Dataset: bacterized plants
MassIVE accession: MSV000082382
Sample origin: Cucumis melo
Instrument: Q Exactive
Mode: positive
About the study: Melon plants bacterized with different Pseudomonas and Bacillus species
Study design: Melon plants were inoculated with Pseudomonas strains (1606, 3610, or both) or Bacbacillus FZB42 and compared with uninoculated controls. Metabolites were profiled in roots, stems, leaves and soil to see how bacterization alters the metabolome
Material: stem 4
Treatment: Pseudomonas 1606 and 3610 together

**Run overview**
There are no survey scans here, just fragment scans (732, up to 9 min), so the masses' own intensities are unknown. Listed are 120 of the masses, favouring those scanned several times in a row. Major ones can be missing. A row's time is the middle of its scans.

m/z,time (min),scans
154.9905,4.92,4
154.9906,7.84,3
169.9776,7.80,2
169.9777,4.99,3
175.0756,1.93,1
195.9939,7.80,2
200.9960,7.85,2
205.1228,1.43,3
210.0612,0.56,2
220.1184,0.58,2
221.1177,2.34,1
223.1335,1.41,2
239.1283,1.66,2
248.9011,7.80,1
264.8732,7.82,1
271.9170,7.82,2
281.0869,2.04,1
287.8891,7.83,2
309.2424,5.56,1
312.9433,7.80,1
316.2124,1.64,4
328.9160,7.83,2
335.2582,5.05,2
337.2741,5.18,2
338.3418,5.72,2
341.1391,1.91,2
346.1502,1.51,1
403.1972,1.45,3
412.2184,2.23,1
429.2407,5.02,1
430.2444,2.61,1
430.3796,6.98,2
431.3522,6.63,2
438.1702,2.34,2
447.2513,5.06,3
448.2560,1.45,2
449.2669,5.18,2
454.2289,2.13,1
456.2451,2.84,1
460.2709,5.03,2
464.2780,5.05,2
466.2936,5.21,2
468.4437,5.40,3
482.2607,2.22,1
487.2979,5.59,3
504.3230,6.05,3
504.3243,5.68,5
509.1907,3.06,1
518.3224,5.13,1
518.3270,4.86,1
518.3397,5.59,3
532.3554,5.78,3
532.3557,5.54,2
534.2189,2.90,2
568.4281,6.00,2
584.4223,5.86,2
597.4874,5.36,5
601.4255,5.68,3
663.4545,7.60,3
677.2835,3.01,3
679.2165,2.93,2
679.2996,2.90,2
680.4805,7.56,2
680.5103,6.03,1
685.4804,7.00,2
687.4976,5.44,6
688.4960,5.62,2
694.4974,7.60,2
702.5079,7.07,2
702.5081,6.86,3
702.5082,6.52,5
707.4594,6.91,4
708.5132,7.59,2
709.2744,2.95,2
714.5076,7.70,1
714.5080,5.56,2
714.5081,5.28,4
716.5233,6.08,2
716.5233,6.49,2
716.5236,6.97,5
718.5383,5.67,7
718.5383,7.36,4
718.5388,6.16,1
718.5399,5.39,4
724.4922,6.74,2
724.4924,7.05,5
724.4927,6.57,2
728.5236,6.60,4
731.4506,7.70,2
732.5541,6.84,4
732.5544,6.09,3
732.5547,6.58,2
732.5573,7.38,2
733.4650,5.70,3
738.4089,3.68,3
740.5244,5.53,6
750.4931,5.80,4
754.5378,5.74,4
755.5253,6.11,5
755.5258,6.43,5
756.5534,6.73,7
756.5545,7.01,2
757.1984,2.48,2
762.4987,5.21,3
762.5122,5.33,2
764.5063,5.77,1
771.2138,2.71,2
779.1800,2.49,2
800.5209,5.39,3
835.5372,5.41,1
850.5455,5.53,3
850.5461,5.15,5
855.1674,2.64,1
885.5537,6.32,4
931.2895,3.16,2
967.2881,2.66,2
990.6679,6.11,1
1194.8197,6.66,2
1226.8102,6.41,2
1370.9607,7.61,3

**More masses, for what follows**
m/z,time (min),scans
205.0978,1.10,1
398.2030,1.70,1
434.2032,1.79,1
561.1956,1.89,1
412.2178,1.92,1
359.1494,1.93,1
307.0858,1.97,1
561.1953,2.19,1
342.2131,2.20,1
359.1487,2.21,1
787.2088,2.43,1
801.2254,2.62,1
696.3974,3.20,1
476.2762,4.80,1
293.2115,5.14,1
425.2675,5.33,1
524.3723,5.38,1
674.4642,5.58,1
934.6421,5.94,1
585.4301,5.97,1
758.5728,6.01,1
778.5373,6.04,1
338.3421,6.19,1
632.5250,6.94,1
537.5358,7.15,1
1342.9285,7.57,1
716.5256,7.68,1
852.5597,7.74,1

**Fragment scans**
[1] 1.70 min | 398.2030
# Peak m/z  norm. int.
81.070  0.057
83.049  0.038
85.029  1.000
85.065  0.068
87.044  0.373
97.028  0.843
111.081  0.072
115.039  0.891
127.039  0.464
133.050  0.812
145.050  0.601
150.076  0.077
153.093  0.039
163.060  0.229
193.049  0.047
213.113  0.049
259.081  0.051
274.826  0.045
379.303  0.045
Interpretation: [M+NH4]+ of C16H28O10; a weak lead is C=C(C)CCOC1OC(COC2OCC(O)C(O)C2O)C(O)C(O)C1O or something close to it. Likely class: Fatty Acyls.
Structure candidates for C16H28O10 [M+NH4]+, most likely first:
C=C(C)CCOC1OC(COC2OCC(O)C(O)C2O)C(O)C(O)C1O: 0.08
C=C(C)CCOC1OC(COC2OC(CO)C(O)C2O)C(O)C(O)C1O: 0.05
CCC=CCOC1OC(COC2OCC(O)C(O)C2O)C(O)C(O)C1O: 0.05
other: 0.82
Annotated peaks:
m/z 213.113 C11H17O4+
m/z 193.049 C10H9O4+
m/z 163.060 C6H11O5+
m/z 150.076 C5H12NO4+
m/z 145.050 C6H9O4+
m/z 133.050 C5H9O4+
m/z 127.039 C6H7O3+
m/z 115.039 C5H7O3+
m/z 111.081 C7H11O+
m/z 97.028 C5H5O2+
m/z 87.044 C4H7O2+
m/z 85.065 C5H9O+
m/z 85.029 C4H5O2+
m/z 81.070 C6H9+

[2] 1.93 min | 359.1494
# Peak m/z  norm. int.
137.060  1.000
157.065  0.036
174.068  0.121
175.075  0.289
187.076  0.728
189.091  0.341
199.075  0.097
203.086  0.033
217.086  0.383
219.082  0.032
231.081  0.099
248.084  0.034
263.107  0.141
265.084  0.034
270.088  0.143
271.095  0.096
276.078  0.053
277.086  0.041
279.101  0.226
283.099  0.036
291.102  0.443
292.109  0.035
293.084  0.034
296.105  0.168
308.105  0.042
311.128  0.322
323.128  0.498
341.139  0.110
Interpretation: C20H22O6, [M+H]+: pinoresinol or an isomer (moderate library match). COc1cc(C2OCC3C(c4ccc(O)c(OC)c4)OCC23)ccc1O.
Annotated peaks:
m/z 341.139 C20H21O5+ (H2O lost)
m/z 323.128 C20H19O4+ (2 H2O lost)
m/z 311.128 C19H19O4+ (CH4O2 lost)
m/z 296.105 C18H16O4+•
m/z 291.102 C19H15O3+
m/z 279.101 C18H15O3+
m/z 277.086 C18H13O3+
m/z 270.088 C16H14O4+•
m/z 263.107 C18H15O2+
m/z 231.081 C17H11O+
m/z 217.086 C13H13O3+
m/z 199.075 C13H11O2+
m/z 189.091 C12H13O2+
m/z 187.076 C12H11O2+
m/z 175.075 C11H11O2+
m/z 174.068 C11H10O2+•
m/z 157.065 C11H9O+
m/z 137.060 C8H9O2+

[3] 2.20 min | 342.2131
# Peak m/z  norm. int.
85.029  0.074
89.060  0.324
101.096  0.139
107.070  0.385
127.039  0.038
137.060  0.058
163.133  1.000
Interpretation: [M+NH4]+ of C14H28O8; probably CCCCOCCOCCOC1OC(CO)C(O)C(O)C1O or a near isomer. Likely class: Organooxygen compounds.
Annotated peaks:
m/z 163.133 C8H19O3+
m/z 137.060 C8H9O2+
m/z 107.070 C4H11O3+
m/z 101.096 C6H13O+
m/z 89.060 C4H9O2+
m/z 85.029 C4H5O2+

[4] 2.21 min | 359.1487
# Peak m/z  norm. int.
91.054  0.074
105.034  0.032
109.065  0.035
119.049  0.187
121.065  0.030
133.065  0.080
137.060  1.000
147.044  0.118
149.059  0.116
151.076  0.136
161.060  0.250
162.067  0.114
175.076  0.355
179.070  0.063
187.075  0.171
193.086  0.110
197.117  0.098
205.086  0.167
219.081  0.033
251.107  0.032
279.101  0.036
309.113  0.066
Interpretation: Tentatively COc1cc(C(O)C(CO)Oc2ccc(C=CCO)cc2OC)ccc1O (C20H24O7, [M+H-H2O]+).
Structure candidates for C20H24O7 [M+H-H2O]+, most likely first:
COc1cc(C(O)C(CO)Oc2ccc(C=CCO)cc2OC)ccc1O: 0.59
other: 0.41
Annotated peaks:
m/z 309.113 C19H17O4+
m/z 205.086 C12H13O3+
m/z 197.117 C11H17O3+
m/z 193.086 C11H13O3+
m/z 187.075 C12H11O2+
m/z 179.070 C10H11O3+
m/z 175.076 C11H11O2+
m/z 162.067 C10H10O2+•
m/z 161.060 C10H9O2+
m/z 151.076 C9H11O2+
m/z 149.059 C9H9O2+
m/z 147.044 C9H7O2+
m/z 137.060 C8H9O2+
m/z 133.065 C9H9O+
m/z 119.049 C8H7O+
m/z 91.054 C7H7+

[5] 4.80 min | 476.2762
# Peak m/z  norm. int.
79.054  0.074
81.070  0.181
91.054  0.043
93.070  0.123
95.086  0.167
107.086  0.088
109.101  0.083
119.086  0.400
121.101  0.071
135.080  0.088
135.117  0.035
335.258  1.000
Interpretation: LPE 18:3, C23H42NO7P, [M+H]+; lysophosphatidylethanolamine by its class-specific fragments.
Annotated peaks:
m/z 335.258 C21H35O3+
m/z 135.080 C9H11O+
m/z 121.101 C9H13+
m/z 119.086 C9H11+
m/z 109.101 C8H13+
m/z 107.086 C8H11+
m/z 95.086 C7H11+
m/z 93.070 C7H9+
m/z 91.054 C7H7+
m/z 81.070 C6H9+
m/z 79.054 C6H7+

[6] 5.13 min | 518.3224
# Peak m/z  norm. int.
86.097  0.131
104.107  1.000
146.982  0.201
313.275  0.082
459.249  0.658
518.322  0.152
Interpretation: C24H50NO7P, seen as [M+Na]+: LPC 16:0.
Annotated peaks:
m/z 518.322 precursor
m/z 459.249 C21H41NaO7P+ (C3H9N lost)
m/z 313.275 C19H37O3+
m/z 146.982 C2H5NaO4P+
m/z 104.107 C5H14NO+
m/z 86.097 C5H12N+

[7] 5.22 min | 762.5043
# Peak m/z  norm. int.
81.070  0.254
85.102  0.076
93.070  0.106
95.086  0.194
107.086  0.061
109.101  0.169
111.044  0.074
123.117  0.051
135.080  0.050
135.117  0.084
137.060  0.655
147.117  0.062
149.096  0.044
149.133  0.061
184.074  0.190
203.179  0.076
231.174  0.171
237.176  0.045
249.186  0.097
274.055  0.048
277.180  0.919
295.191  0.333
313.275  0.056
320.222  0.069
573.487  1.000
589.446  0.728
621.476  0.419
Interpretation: Probably PE 36:4, C41H74NO8P, as [M+Na]+. This ion alone may not settle the call.
Annotated peaks:
m/z 320.222 C19H30NO3+
m/z 313.275 C19H37O3+
m/z 295.191 C17H27O4+
m/z 277.180 C17H25O3+
m/z 249.186 C16H25O2+
m/z 231.174 C16H23O+
m/z 203.179 C15H23+
m/z 149.133 C11H17+
m/z 149.096 C10H13O+
m/z 147.117 C11H15+
m/z 137.060 C8H9O2+
m/z 135.117 C10H15+
m/z 135.080 C9H11O+
m/z 123.117 C9H15+
m/z 111.044 C6H7O2+
m/z 109.101 C8H13+
m/z 107.086 C8H11+
m/z 95.086 C7H11+
m/z 93.070 C7H9+
m/z 85.102 C6H13+
m/z 81.070 C6H9+

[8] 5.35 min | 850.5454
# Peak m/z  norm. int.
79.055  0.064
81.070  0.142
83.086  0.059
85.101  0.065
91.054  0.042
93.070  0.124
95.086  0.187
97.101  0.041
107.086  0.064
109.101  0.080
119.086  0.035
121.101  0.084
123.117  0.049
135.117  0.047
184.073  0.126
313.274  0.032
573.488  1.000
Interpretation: phosphatidylinositol; PI 34:3; C43H77O13P; [M+NH4]+.
Annotated peaks:
m/z 573.488 C37H65O4+
m/z 135.117 C10H15+
m/z 123.117 C9H15+
m/z 121.101 C9H13+
m/z 109.101 C8H13+
m/z 107.086 C8H11+
m/z 97.101 C7H13+
m/z 95.086 C7H11+
m/z 93.070 C7H9+
m/z 91.054 C7H7+
m/z 85.101 C6H13+
m/z 83.086 C6H11+
m/z 81.070 C6H9+
m/z 79.055 C6H7+

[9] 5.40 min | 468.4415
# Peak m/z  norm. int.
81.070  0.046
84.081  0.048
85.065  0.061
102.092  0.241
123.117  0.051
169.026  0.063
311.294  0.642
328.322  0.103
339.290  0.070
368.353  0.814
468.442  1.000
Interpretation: [M+H]+ of C29H57NO3; probably CCCCCCCCCCCCCCCCCC(=O)OCCN1C(C)(C)CC(O)CC1(C)C or a near isomer. Likely class: Fatty Acyls.
Annotated peaks:
m/z 468.442 precursor
m/z 368.353 C23H46NO2+
m/z 339.290 C21H39O3+
m/z 328.322 C20H42NO2+
m/z 311.294 C20H39O2+
m/z 123.117 C9H15+
m/z 102.092 C5H12NO+
m/z 85.065 C5H9O+
m/z 84.081 C5H10N+
m/z 81.070 C6H9+

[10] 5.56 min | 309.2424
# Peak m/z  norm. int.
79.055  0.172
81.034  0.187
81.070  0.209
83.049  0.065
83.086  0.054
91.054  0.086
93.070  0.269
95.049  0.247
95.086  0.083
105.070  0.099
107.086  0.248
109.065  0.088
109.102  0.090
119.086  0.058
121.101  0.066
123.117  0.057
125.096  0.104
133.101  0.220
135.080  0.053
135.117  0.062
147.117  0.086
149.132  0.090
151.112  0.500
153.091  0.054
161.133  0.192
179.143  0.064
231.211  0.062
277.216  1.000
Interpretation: Probably FA 18:3;O methyl ester, C19H32O3, as [M+H]+.
Annotated peaks:
m/z 277.216 C18H29O2+ (CH4O lost)
m/z 231.211 C17H27+ (C2H6O3 lost)
m/z 179.143 C12H19O+
m/z 161.133 C12H17+
m/z 153.091 C9H13O2+
m/z 151.112 C10H15O+
m/z 149.132 C11H17+
m/z 147.117 C11H15+
m/z 135.117 C10H15+
m/z 135.080 C9H11O+
m/z 133.101 C10H13+
m/z 125.096 C8H13O+
m/z 123.117 C9H15+
m/z 121.101 C9H13+
m/z 119.086 C9H11+
m/z 109.102 C8H13+
m/z 109.065 C7H9O+
m/z 107.086 C8H11+
m/z 105.070 C8H9+
m/z 95.086 C7H11+
m/z 95.049 C6H7O+
m/z 93.070 C7H9+
m/z 91.054 C7H7+
m/z 83.086 C6H11+
m/z 83.049 C5H7O+
m/z 81.070 C6H9+
m/z 81.034 C5H5O+
m/z 79.055 C6H7+

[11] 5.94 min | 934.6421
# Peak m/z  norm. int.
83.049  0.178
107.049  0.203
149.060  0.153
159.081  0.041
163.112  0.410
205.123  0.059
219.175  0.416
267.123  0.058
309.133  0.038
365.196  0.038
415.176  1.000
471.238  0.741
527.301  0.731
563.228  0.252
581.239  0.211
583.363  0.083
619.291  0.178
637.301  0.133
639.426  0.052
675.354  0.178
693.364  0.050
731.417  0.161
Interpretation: Likely CC(C)(C)c1cc(CCC(=O)OCC(CO)(COC(=O)CCc2cc(C(C)(C)C)c(O)c(C(C)(C)C)c2)COC(=O)CCc2cc(C(C)(C)C)c(O)c(C(C)(C)C)c2)cc(C(C)(C)C)c1O (C56H84O10, [M+NH4]+).
Structure candidates for C56H84O10 [M+NH4]+, most likely first:
CC(C)(C)c1cc(CCC(=O)OCC(CO)(COC(=O)CCc2cc(C(C)(C)C)c(O)c(C(C)(C)C)c2)COC(=O)CCc2cc(C(C)(C)C)c(O)c(C(C)(C)C)c2)cc(C(C)(C)C)c1O: 0.75
other: 0.25
Annotated peaks:
m/z 693.364 C40H53O10+
m/z 639.426 C39H59O7+
m/z 637.301 C36H45O10+
m/z 583.363 C35H51O7+
m/z 581.239 C32H37O10+
m/z 527.301 C31H43O7+
m/z 471.238 C27H35O7+
m/z 415.176 C23H27O7+
m/z 267.123 C14H19O5+
m/z 219.175 C15H23O+ (piece *Cc1cc(C(C)(C)C)c(O)c(C(C)(C)C)c1)
m/z 205.123 C13H17O2+
m/z 163.112 C11H15O+
m/z 159.081 C11H11O+
m/z 149.060 C9H9O2+
m/z 107.049 C7H7O+ hydroxybenzyl
m/z 83.049 C5H7O+

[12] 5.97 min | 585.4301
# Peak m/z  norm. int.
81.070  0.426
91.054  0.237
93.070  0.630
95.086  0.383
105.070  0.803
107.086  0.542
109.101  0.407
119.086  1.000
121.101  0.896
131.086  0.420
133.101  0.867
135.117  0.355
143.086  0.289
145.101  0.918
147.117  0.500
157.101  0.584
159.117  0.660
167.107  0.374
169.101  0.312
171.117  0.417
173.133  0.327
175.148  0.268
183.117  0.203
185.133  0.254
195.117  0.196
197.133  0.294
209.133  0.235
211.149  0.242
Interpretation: Putatively Antheraxanthin (C40H56O3, [M+H]+): C(C=CC=C(C)C=CC=C(C)C=CC1=C(C)CC(O)CC1(C)C)=C(C)C=CC=C(C)C=CC12OC1(C)CC(O)CC2(C)C. Compound class: Lipids and lipid-like molecules / Prenol lipids.
Annotated peaks:
m/z 211.149 C16H19+
m/z 209.133 C16H17+
m/z 197.133 C15H17+
m/z 195.117 C15H15+
m/z 185.133 C14H17+
m/z 183.117 C14H15+
m/z 175.148 C13H19+
m/z 173.133 C13H17+
m/z 171.117 C13H15+
m/z 169.101 C13H13+
m/z 159.117 C12H15+
m/z 157.101 C12H13+
m/z 147.117 C11H15+
m/z 145.101 C11H13+
m/z 143.086 C11H11+
m/z 135.117 C10H15+
m/z 133.101 C10H13+
m/z 131.086 C10H11+
m/z 121.101 C9H13+
m/z 119.086 C9H11+
m/z 109.101 C8H13+
m/z 107.086 C8H11+
m/z 105.070 C8H9+
m/z 95.086 C7H11+
m/z 93.070 C7H9+

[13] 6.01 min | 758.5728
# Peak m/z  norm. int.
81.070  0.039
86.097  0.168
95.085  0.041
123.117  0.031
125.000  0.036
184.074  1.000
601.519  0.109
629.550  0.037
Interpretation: phosphatidylcholine; PC 34:2; C42H80NO8P; [M+H]+.
Annotated peaks:
m/z 601.519 C39H69O4+
m/z 184.074 C5H15NO4P+
m/z 95.085 C7H11+
m/z 86.097 C5H12N+

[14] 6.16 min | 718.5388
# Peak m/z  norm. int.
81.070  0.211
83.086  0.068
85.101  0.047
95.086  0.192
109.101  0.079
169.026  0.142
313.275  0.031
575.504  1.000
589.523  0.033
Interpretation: [M+NH4]+ of C39H73O8P; a weak lead is 1-palmitoyl-2-linoleoyl-glycero-3-phosphoethanol, CCCCCC=CCC=CCCCCCCCC(=O)OC(COC(=O)CCCCCCCCCCCCCCC)COP(=O)(O)OCC or something close to it. Likely class: Glycerophospholipids.
Annotated peaks:
m/z 575.504 C37H67O4+
m/z 169.026 C4H10O5P+
m/z 109.101 C8H13+
m/z 95.086 C7H11+
m/z 85.101 C6H13+
m/z 83.086 C6H11+
m/z 81.070 C6H9+

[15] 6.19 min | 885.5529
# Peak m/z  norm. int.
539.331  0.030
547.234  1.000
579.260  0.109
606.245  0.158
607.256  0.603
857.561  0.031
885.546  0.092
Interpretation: [M+H]+ of C55H72N4O6; a weak lead is Pheophytin-b, C=Cc1c(C)c2cc3nc(c4c5[nH]c(cc6nc(cc1[nH]2)C(C=O)=C6CC)c(C)c5C(=O)C4C(=O)OC)C(CCC(=O)OCC=C(C)CCCC(C)CCCC(C)CCCC(C)C)C3C or something close to it. Likely class: Tetrapyrroles and derivatives.
Annotated peaks:
m/z 885.546 precursor
m/z 607.256 C35H35N4O6+
m/z 579.260 C34H35N4O5+
m/z 547.234 C33H31N4O4+

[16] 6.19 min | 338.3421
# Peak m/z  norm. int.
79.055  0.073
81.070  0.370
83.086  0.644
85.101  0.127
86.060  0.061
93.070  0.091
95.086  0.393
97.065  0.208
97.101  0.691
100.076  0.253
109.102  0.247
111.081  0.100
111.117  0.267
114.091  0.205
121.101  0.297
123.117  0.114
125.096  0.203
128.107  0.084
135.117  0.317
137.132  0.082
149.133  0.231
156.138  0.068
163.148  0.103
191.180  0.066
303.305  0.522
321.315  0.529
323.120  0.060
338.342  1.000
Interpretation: A weak lead: FA 22:1 amide, C22H43NO, [M+H]+.
Annotated peaks:
m/z 338.342 precursor
m/z 321.315 C22H41O+ (NH3 lost)
m/z 303.305 C22H39+ (H2O + NH3 lost)
m/z 163.148 C12H19+
m/z 156.138 C9H18NO+
m/z 149.133 C11H17+
m/z 137.132 C10H17+
m/z 135.117 C10H15+
m/z 128.107 C7H14NO+
m/z 125.096 C8H13O+
m/z 123.117 C9H15+
m/z 121.101 C9H13+
m/z 114.091 C6H12NO+
m/z 111.117 C8H15+
m/z 111.081 C7H11O+
m/z 109.102 C8H13+
m/z 100.076 C5H10NO+
m/z 97.101 C7H13+
m/z 97.065 C6H9O+
m/z 95.086 C7H11+
m/z 93.070 C7H9+
m/z 86.060 C4H8NO+
m/z 85.101 C6H13+
m/z 83.086 C6H11+
m/z 81.070 C6H9+
m/z 79.055 C6H7+

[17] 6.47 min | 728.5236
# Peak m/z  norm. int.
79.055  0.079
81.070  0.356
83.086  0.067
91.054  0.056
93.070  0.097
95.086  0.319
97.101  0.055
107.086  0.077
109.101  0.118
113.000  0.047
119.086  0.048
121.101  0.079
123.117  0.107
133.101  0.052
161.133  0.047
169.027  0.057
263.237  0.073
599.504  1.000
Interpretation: [M+NH4]+ of C40H71O8P; probably CCCCCC=CCC=CCCCCCCCC(=O)OCC(COP(=O)(O)OC)OC(=O)CCCCCCCC=CCC=CCCCCC or a near isomer. Likely class: Glycerophospholipids.
Annotated peaks:
m/z 599.504 C39H67O4+
m/z 263.237 C18H31O+
m/z 169.027 C4H10O5P+
m/z 161.133 C12H17+
m/z 133.101 C10H13+
m/z 123.117 C9H15+
m/z 121.101 C9H13+
m/z 119.086 C9H11+
m/z 113.000 CH6O4P+
m/z 109.101 C8H13+
m/z 107.086 C8H11+
m/z 97.101 C7H13+
m/z 95.086 C7H11+
m/z 93.070 C7H9+
m/z 91.054 C7H7+
m/z 83.086 C6H11+
m/z 81.070 C6H9+
m/z 79.055 C6H7+

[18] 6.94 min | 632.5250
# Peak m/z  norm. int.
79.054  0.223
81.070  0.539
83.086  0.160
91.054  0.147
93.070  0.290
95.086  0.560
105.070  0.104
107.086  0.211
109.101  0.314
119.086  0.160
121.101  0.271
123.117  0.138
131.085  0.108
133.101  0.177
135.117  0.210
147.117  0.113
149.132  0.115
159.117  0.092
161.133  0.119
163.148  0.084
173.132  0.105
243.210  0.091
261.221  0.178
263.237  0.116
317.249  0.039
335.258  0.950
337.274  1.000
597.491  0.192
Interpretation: Lipid: DG 18:2_18:3 (C39H66O5, [M+NH4]+).
Annotated peaks:
m/z 597.491 C39H65O4+ (H2O + NH3 lost)
m/z 337.274 C21H37O3+
m/z 335.258 C21H35O3+
m/z 263.237 C18H31O+
m/z 261.221 C18H29O+
m/z 173.132 C13H17+
m/z 163.148 C12H19+
m/z 161.133 C12H17+
m/z 159.117 C12H15+
m/z 149.132 C11H17+
m/z 147.117 C11H15+
m/z 135.117 C10H15+
m/z 133.101 C10H13+
m/z 131.085 C10H11+
m/z 123.117 C9H15+
m/z 121.101 C9H13+
m/z 119.086 C9H11+
m/z 109.101 C8H13+
m/z 107.086 C8H11+
m/z 105.070 C8H9+
m/z 95.086 C7H11+
m/z 93.070 C7H9+
m/z 91.054 C7H7+
m/z 83.086 C6H11+
m/z 81.070 C6H9+
m/z 79.054 C6H7+

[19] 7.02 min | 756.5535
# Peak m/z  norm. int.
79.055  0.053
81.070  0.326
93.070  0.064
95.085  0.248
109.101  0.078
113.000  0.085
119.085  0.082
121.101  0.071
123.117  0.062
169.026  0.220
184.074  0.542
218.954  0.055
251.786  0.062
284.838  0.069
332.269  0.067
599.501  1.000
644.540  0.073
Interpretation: Lipid: PC 34:3 (C42H78NO8P, [M+H]+).
Annotated peaks:
m/z 644.540 C37H75NO5P+
m/z 184.074 C5H15NO4P+
m/z 169.026 C4H10O5P+
m/z 123.117 C9H15+
m/z 121.101 C9H13+
m/z 119.085 C9H11+
m/z 113.000 CH6O4P+
m/z 109.101 C8H13+
m/z 95.085 C7H11+
m/z 93.070 C7H9+
m/z 81.070 C6H9+
m/z 79.055 C6H7+

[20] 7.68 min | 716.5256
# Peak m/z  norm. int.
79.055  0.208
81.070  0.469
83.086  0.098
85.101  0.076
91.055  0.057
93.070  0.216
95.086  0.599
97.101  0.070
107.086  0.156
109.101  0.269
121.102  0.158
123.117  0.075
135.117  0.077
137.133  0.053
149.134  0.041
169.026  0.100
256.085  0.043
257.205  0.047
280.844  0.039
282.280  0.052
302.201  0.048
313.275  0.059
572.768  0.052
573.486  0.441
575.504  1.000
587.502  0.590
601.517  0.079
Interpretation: Lipid: PE 34:2 (C39H74NO8P, [M+H]+).
Annotated peaks:
m/z 587.502 C38H67O4+
m/z 575.504 C37H67O4+
m/z 573.486 C37H65O4+
m/z 313.275 C19H37O3+
m/z 282.280 C18H36NO+
m/z 169.026 C4H10O5P+
m/z 149.134 C11H17+
m/z 137.133 C10H17+
m/z 135.117 C10H15+
m/z 123.117 C9H15+
m/z 121.102 C9H13+
m/z 109.101 C8H13+
m/z 107.086 C8H11+
m/z 97.101 C7H13+
m/z 95.086 C7H11+
m/z 93.070 C7H9+
m/z 91.055 C7H7+
m/z 85.101 C6H13+
m/z 83.086 C6H11+
m/z 81.070 C6H9+
m/z 79.055 C6H7+

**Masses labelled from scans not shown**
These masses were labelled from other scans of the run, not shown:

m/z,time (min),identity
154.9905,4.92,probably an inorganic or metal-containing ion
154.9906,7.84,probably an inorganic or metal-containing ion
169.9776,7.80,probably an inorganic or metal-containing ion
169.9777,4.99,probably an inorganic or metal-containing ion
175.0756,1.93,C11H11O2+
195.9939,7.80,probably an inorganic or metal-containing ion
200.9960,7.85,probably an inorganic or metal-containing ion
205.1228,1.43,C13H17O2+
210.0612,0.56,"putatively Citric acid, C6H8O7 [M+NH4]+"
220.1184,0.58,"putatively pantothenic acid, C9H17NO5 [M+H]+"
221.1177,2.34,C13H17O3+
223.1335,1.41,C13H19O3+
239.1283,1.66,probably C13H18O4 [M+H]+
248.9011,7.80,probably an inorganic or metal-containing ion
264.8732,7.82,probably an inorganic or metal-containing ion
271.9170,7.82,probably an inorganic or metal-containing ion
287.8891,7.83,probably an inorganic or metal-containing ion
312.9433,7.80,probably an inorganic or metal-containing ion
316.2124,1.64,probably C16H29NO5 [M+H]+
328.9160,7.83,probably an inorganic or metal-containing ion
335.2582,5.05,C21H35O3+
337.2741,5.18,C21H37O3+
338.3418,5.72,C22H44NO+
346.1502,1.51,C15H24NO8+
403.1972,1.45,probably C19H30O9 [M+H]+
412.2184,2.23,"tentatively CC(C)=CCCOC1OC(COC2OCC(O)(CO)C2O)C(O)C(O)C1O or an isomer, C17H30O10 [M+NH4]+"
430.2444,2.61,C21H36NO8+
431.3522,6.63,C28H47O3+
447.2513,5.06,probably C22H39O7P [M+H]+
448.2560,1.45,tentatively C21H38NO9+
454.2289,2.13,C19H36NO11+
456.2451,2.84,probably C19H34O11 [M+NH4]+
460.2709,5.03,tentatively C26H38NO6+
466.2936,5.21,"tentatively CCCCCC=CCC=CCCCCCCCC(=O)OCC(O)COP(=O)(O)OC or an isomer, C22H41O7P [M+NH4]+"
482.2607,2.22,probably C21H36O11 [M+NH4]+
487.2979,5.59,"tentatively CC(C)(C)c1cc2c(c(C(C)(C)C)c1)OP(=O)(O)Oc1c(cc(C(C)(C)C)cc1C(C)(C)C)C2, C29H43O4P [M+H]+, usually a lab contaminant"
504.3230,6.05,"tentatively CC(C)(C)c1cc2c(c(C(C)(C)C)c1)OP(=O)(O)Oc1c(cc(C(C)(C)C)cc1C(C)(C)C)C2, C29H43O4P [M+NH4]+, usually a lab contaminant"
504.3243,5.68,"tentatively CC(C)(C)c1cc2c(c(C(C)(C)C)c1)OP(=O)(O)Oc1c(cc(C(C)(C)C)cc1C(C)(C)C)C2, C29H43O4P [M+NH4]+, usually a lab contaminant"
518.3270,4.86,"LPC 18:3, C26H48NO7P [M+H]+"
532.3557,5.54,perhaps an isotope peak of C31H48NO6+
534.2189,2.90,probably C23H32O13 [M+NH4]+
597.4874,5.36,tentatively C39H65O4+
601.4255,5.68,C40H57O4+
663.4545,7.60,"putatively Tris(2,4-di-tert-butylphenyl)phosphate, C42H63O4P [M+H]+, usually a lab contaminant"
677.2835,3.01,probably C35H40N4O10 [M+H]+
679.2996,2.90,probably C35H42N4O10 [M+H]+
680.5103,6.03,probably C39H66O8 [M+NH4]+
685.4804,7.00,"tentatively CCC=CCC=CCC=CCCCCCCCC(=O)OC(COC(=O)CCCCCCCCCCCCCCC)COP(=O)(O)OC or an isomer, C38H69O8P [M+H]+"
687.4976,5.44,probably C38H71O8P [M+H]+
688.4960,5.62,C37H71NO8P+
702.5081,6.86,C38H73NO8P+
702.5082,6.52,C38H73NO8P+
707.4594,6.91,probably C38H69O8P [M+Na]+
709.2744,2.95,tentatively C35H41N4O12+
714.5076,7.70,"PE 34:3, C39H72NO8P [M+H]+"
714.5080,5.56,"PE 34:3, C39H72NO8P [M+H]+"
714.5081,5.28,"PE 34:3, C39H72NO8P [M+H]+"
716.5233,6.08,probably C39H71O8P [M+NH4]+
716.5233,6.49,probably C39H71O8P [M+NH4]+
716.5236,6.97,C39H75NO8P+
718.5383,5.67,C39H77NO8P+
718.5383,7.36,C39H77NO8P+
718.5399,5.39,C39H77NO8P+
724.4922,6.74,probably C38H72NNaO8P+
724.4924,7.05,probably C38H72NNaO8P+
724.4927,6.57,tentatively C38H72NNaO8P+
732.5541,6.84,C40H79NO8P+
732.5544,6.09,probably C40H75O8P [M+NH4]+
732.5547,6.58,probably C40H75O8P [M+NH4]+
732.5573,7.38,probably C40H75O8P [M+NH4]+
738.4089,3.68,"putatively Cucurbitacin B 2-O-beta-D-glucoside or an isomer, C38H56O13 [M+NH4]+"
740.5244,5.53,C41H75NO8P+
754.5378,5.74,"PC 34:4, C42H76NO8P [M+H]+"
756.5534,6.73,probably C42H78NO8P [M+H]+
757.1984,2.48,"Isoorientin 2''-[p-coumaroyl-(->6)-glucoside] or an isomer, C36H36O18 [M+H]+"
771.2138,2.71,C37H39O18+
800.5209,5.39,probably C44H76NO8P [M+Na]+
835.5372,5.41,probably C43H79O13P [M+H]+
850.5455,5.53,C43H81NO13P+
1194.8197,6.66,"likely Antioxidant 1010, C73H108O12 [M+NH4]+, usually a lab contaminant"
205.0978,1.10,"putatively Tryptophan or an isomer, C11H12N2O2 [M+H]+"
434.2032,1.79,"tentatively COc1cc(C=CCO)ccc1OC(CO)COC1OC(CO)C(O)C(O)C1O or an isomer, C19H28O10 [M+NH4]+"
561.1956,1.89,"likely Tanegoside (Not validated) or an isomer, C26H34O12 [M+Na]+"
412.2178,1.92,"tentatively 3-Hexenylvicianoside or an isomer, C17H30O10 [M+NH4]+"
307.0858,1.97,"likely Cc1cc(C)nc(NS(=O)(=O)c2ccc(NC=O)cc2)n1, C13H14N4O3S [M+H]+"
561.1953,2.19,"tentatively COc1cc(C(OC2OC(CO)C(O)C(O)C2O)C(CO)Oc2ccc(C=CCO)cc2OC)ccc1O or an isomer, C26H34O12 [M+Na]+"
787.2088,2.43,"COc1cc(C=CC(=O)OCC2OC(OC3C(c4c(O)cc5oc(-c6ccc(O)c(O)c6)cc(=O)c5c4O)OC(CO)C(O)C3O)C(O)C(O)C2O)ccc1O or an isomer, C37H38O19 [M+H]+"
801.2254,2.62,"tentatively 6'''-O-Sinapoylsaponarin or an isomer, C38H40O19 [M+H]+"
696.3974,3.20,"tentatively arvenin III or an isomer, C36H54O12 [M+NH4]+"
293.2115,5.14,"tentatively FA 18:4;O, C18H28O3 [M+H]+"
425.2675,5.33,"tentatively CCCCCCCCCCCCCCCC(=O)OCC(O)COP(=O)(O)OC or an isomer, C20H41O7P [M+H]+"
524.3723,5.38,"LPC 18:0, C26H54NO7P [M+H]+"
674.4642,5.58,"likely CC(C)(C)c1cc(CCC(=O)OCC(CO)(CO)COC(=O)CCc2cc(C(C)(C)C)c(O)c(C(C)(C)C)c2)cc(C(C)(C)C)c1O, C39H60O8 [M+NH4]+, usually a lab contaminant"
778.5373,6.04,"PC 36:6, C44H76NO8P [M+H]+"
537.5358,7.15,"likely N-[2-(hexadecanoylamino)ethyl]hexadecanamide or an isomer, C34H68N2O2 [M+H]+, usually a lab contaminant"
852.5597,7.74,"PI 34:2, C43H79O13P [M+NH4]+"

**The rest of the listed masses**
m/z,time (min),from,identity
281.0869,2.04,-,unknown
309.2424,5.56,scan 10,"likely FA 18:3;O methyl ester, C19H32O3 [M+H]+"
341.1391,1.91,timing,probably [M+H-H2O]+ of the molecule that gives 359.1494 (tentatively pinoresinol or an isomer)
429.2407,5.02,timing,probably [M+H-H2O]+ of the molecule that gives 447.2513 (C22H39O7P)
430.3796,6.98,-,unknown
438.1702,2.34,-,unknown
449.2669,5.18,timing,probably [M+H]+ of the molecule that gives 466.2936 (tentatively CCCCCC=CCC=CCCCCCCCC(=O)OCC(O)COP(=O)(O)OC or an isomer)
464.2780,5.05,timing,probably [M+NH4]+ of the molecule that gives 447.2513 (C22H39O7P)
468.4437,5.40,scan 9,"likely CCCCCCCCCCCCCCCCCC(=O)OCCN1C(C)(C)CC(O)CC1(C)C or an isomer, C29H57NO3 [M+H]+, usually a lab contaminant"
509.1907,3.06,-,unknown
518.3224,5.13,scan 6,"putatively LPC 16:0, C24H50NO7P [M+Na]+"
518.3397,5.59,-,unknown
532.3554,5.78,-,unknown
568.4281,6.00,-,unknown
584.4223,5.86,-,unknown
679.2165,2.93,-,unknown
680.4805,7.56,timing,"probably [M+NH4]+ of the molecule that gives 663.4545 (putatively Tris(2,4-di-tert-butylphenyl)phosphate), usually a lab contaminant"
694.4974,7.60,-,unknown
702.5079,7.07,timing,probably [M+NH4]+ of the molecule that gives 685.4804 (C38H69O8P)
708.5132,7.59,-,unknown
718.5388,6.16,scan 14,"tentatively 1-palmitoyl-2-linoleoyl-glycero-3-phosphoethanol or an isomer, C39H73O8P [M+NH4]+"
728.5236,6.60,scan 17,"likely CCCCCC=CCC=CCCCCCCCC(=O)OCC(COP(=O)(O)OC)OC(=O)CCCCCCCC=CCC=CCCCCC or an isomer, C40H71O8P [M+NH4]+"
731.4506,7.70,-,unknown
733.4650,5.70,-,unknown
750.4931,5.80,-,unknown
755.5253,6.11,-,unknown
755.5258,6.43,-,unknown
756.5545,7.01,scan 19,"PC 34:3, C42H78NO8P [M+H]+"
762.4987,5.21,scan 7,"likely PE 36:4, C41H74NO8P [M+Na]+"
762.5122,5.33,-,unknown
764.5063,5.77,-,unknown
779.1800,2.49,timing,probably [M+Na]+ of the molecule that gives 757.1984 (C36H36O18)
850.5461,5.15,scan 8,"PI 34:3, C43H77O13P [M+NH4]+"
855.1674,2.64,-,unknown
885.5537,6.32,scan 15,"tentatively Pheophytin-b or an isomer, C55H72N4O6 [M+H]+"
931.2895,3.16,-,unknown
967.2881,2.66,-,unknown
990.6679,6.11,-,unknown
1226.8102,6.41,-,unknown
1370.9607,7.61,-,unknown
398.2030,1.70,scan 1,"tentatively C=C(C)CCOC1OC(COC2OCC(O)C(O)C2O)C(O)C(O)C1O or an isomer, C16H28O10 [M+NH4]+"
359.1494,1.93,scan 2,"tentatively pinoresinol or an isomer, C20H22O6 [M+H]+"
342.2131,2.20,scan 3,"likely CCCCOCCOCCOC1OC(CO)C(O)C(O)C1O or an isomer, C14H28O8 [M+NH4]+, usually a lab contaminant"
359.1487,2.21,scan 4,"tentatively COc1cc(C(O)C(CO)Oc2ccc(C=CCO)cc2OC)ccc1O, C20H24O7 [M+H-H2O]+"
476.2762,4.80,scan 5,"LPE 18:3, C23H42NO7P [M+H]+"
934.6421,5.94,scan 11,"likely CC(C)(C)c1cc(CCC(=O)OCC(CO)(COC(=O)CCc2cc(C(C)(C)C)c(O)c(C(C)(C)C)c2)COC(=O)CCc2cc(C(C)(C)C)c(O)c(C(C)(C)C)c2)cc(C(C)(C)C)c1O, C56H84O10 [M+NH4]+, usually a lab contaminant"
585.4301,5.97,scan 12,"putatively Antheraxanthin, C40H56O3 [M+H]+"
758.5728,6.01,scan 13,"PC 34:2, C42H80NO8P [M+H]+"
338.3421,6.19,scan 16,"tentatively FA 22:1 amide, C22H43NO [M+H]+, usually a lab contaminant"
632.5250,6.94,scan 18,"DG 18:2_18:3, C39H66O5 [M+NH4]+"
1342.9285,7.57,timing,"probably [2M+NH4]+ of the molecule that gives 663.4545 (putatively Tris(2,4-di-tert-butylphenyl)phosphate), usually a lab contaminant"
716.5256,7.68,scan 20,"PE 34:2, C39H74NO8P [M+H]+"

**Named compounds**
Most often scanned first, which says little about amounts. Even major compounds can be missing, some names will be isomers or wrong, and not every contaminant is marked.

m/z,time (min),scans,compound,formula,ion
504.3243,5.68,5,"tentatively CC(C)(C)c1cc2c(c(C(C)(C)C)c1)OP(=O)(O)Oc1c(cc(C(C)(C)C)cc1C(C)(C)C)C2, usually a lab contaminant",C29H43O4P,[M+NH4]+
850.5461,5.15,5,PI 34:3,C43H77O13P,[M+NH4]+
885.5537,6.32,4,tentatively Pheophytin-b or an isomer,C55H72N4O6,[M+H]+
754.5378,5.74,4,PC 34:4,C42H76NO8P,[M+H]+
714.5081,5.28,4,PE 34:3,C39H72NO8P,[M+H]+
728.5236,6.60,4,likely CCCCCC=CCC=CCCCCCCCC(=O)OCC(COP(=O)(O)OC)OC(=O)CCCCCCCC=CCC=CCCCCC or an isomer,C40H71O8P,[M+NH4]+
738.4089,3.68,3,putatively Cucurbitacin B 2-O-beta-D-glucoside or an isomer,C38H56O13,[M+NH4]+
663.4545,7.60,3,"putatively Tris(2,4-di-tert-butylphenyl)phosphate, usually a lab contaminant",C42H63O4P,[M+H]+
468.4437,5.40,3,"likely CCCCCCCCCCCCCCCCCC(=O)OCCN1C(C)(C)CC(O)CC1(C)C or an isomer, usually a lab contaminant",C29H57NO3,[M+H]+
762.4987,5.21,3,likely PE 36:4,C41H74NO8P,[M+Na]+
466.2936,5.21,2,tentatively CCCCCC=CCC=CCCCCCCCC(=O)OCC(O)COP(=O)(O)OC or an isomer,C22H41O7P,[M+NH4]+
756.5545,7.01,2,PC 34:3,C42H78NO8P,[M+H]+
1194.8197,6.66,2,"likely Antioxidant 1010, usually a lab contaminant",C73H108O12,[M+NH4]+
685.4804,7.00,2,tentatively CCC=CCC=CCC=CCCCCCCCC(=O)OC(COC(=O)CCCCCCCCCCCCCCC)COP(=O)(O)OC or an isomer,C38H69O8P,[M+H]+
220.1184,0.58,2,putatively pantothenic acid,C9H17NO5,[M+H]+
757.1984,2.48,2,Isoorientin 2''-[p-coumaroyl-(->6)-glucoside] or an isomer,C36H36O18,[M+H]+
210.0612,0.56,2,putatively Citric acid,C6H8O7,[M+NH4]+
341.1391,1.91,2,tentatively pinoresinol or an isomer,C20H22O6,probably [M+H-H2O]+
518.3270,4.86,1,LPC 18:3,C26H48NO7P,[M+H]+
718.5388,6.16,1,tentatively 1-palmitoyl-2-linoleoyl-glycero-3-phosphoethanol or an isomer,C39H73O8P,[M+NH4]+
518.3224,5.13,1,putatively LPC 16:0,C24H50NO7P,[M+Na]+
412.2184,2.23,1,tentatively CC(C)=CCCOC1OC(COC2OCC(O)(CO)C2O)C(O)C(O)C1O or an isomer,C17H30O10,[M+NH4]+
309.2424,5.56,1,likely FA 18:3;O methyl ester,C19H32O3,[M+H]+
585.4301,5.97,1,putatively Antheraxanthin,C40H56O3,[M+H]+
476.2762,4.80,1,LPE 18:3,C23H42NO7P,[M+H]+
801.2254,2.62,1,tentatively 6'''-O-Sinapoylsaponarin or an isomer,C38H40O19,[M+H]+
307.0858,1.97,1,likely Cc1cc(C)nc(NS(=O)(=O)c2ccc(NC=O)cc2)n1,C13H14N4O3S,[M+H]+
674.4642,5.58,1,"likely CC(C)(C)c1cc(CCC(=O)OCC(CO)(CO)COC(=O)CCc2cc(C(C)(C)C)c(O)c(C(C)(C)C)c2)cc(C(C)(C)C)c1O, usually a lab contaminant",C39H60O8,[M+NH4]+
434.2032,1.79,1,tentatively COc1cc(C=CCO)ccc1OC(CO)COC1OC(CO)C(O)C(O)C1O or an isomer,C19H28O10,[M+NH4]+
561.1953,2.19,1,tentatively COc1cc(C(OC2OC(CO)C(O)C(O)C2O)C(CO)Oc2ccc(C=CCO)cc2OC)ccc1O or an isomer,C26H34O12,[M+Na]+
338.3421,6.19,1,"tentatively FA 22:1 amide, usually a lab contaminant",C22H43NO,[M+H]+
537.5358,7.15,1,"likely N-[2-(hexadecanoylamino)ethyl]hexadecanamide or an isomer, usually a lab contaminant",C34H68N2O2,[M+H]+
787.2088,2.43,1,COc1cc(C=CC(=O)OCC2OC(OC3C(c4c(O)cc5oc(-c6ccc(O)c(O)c6)cc(=O)c5c4O)OC(CO)C(O)C3O)C(O)C(O)C2O)ccc1O or an isomer,C37H38O19,[M+H]+
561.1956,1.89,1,likely Tanegoside (Not validated) or an isomer,C26H34O12,[M+Na]+
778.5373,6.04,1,PC 36:6,C44H76NO8P,[M+H]+
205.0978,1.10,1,putatively Tryptophan or an isomer,C11H12N2O2,[M+H]+
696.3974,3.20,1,tentatively arvenin III or an isomer,C36H54O12,[M+NH4]+
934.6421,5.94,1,"likely CC(C)(C)c1cc(CCC(=O)OCC(CO)(COC(=O)CCc2cc(C(C)(C)C)c(O)c(C(C)(C)C)c2)COC(=O)CCc2cc(C(C)(C)C)c(O)c(C(C)(C)C)c2)cc(C(C)(C)C)c1O, usually a lab contaminant",C56H84O10,[M+NH4]+
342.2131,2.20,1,"likely CCCCOCCOCCOC1OC(CO)C(O)C(O)C1O or an isomer, usually a lab contaminant",C14H28O8,[M+NH4]+
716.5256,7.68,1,PE 34:2,C39H74NO8P,[M+H]+
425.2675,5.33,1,tentatively CCCCCCCCCCCCCCCC(=O)OCC(O)COP(=O)(O)OC or an isomer,C20H41O7P,[M+H]+
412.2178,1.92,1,tentatively 3-Hexenylvicianoside or an isomer,C17H30O10,[M+NH4]+
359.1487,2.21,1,tentatively COc1cc(C(O)C(CO)Oc2ccc(C=CCO)cc2OC)ccc1O,C20H24O7,[M+H-H2O]+
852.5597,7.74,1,PI 34:2,C43H79O13P,[M+NH4]+
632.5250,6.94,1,DG 18:2_18:3,C39H66O5,[M+NH4]+
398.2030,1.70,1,tentatively C=C(C)CCOC1OC(COC2OCC(O)C(O)C2O)C(O)C(O)C1O or an isomer,C16H28O10,[M+NH4]+
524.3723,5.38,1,LPC 18:0,C26H54NO7P,[M+H]+
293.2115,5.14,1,tentatively FA 18:4;O,C18H28O3,[M+H]+
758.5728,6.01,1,PC 34:2,C42H80NO8P,[M+H]+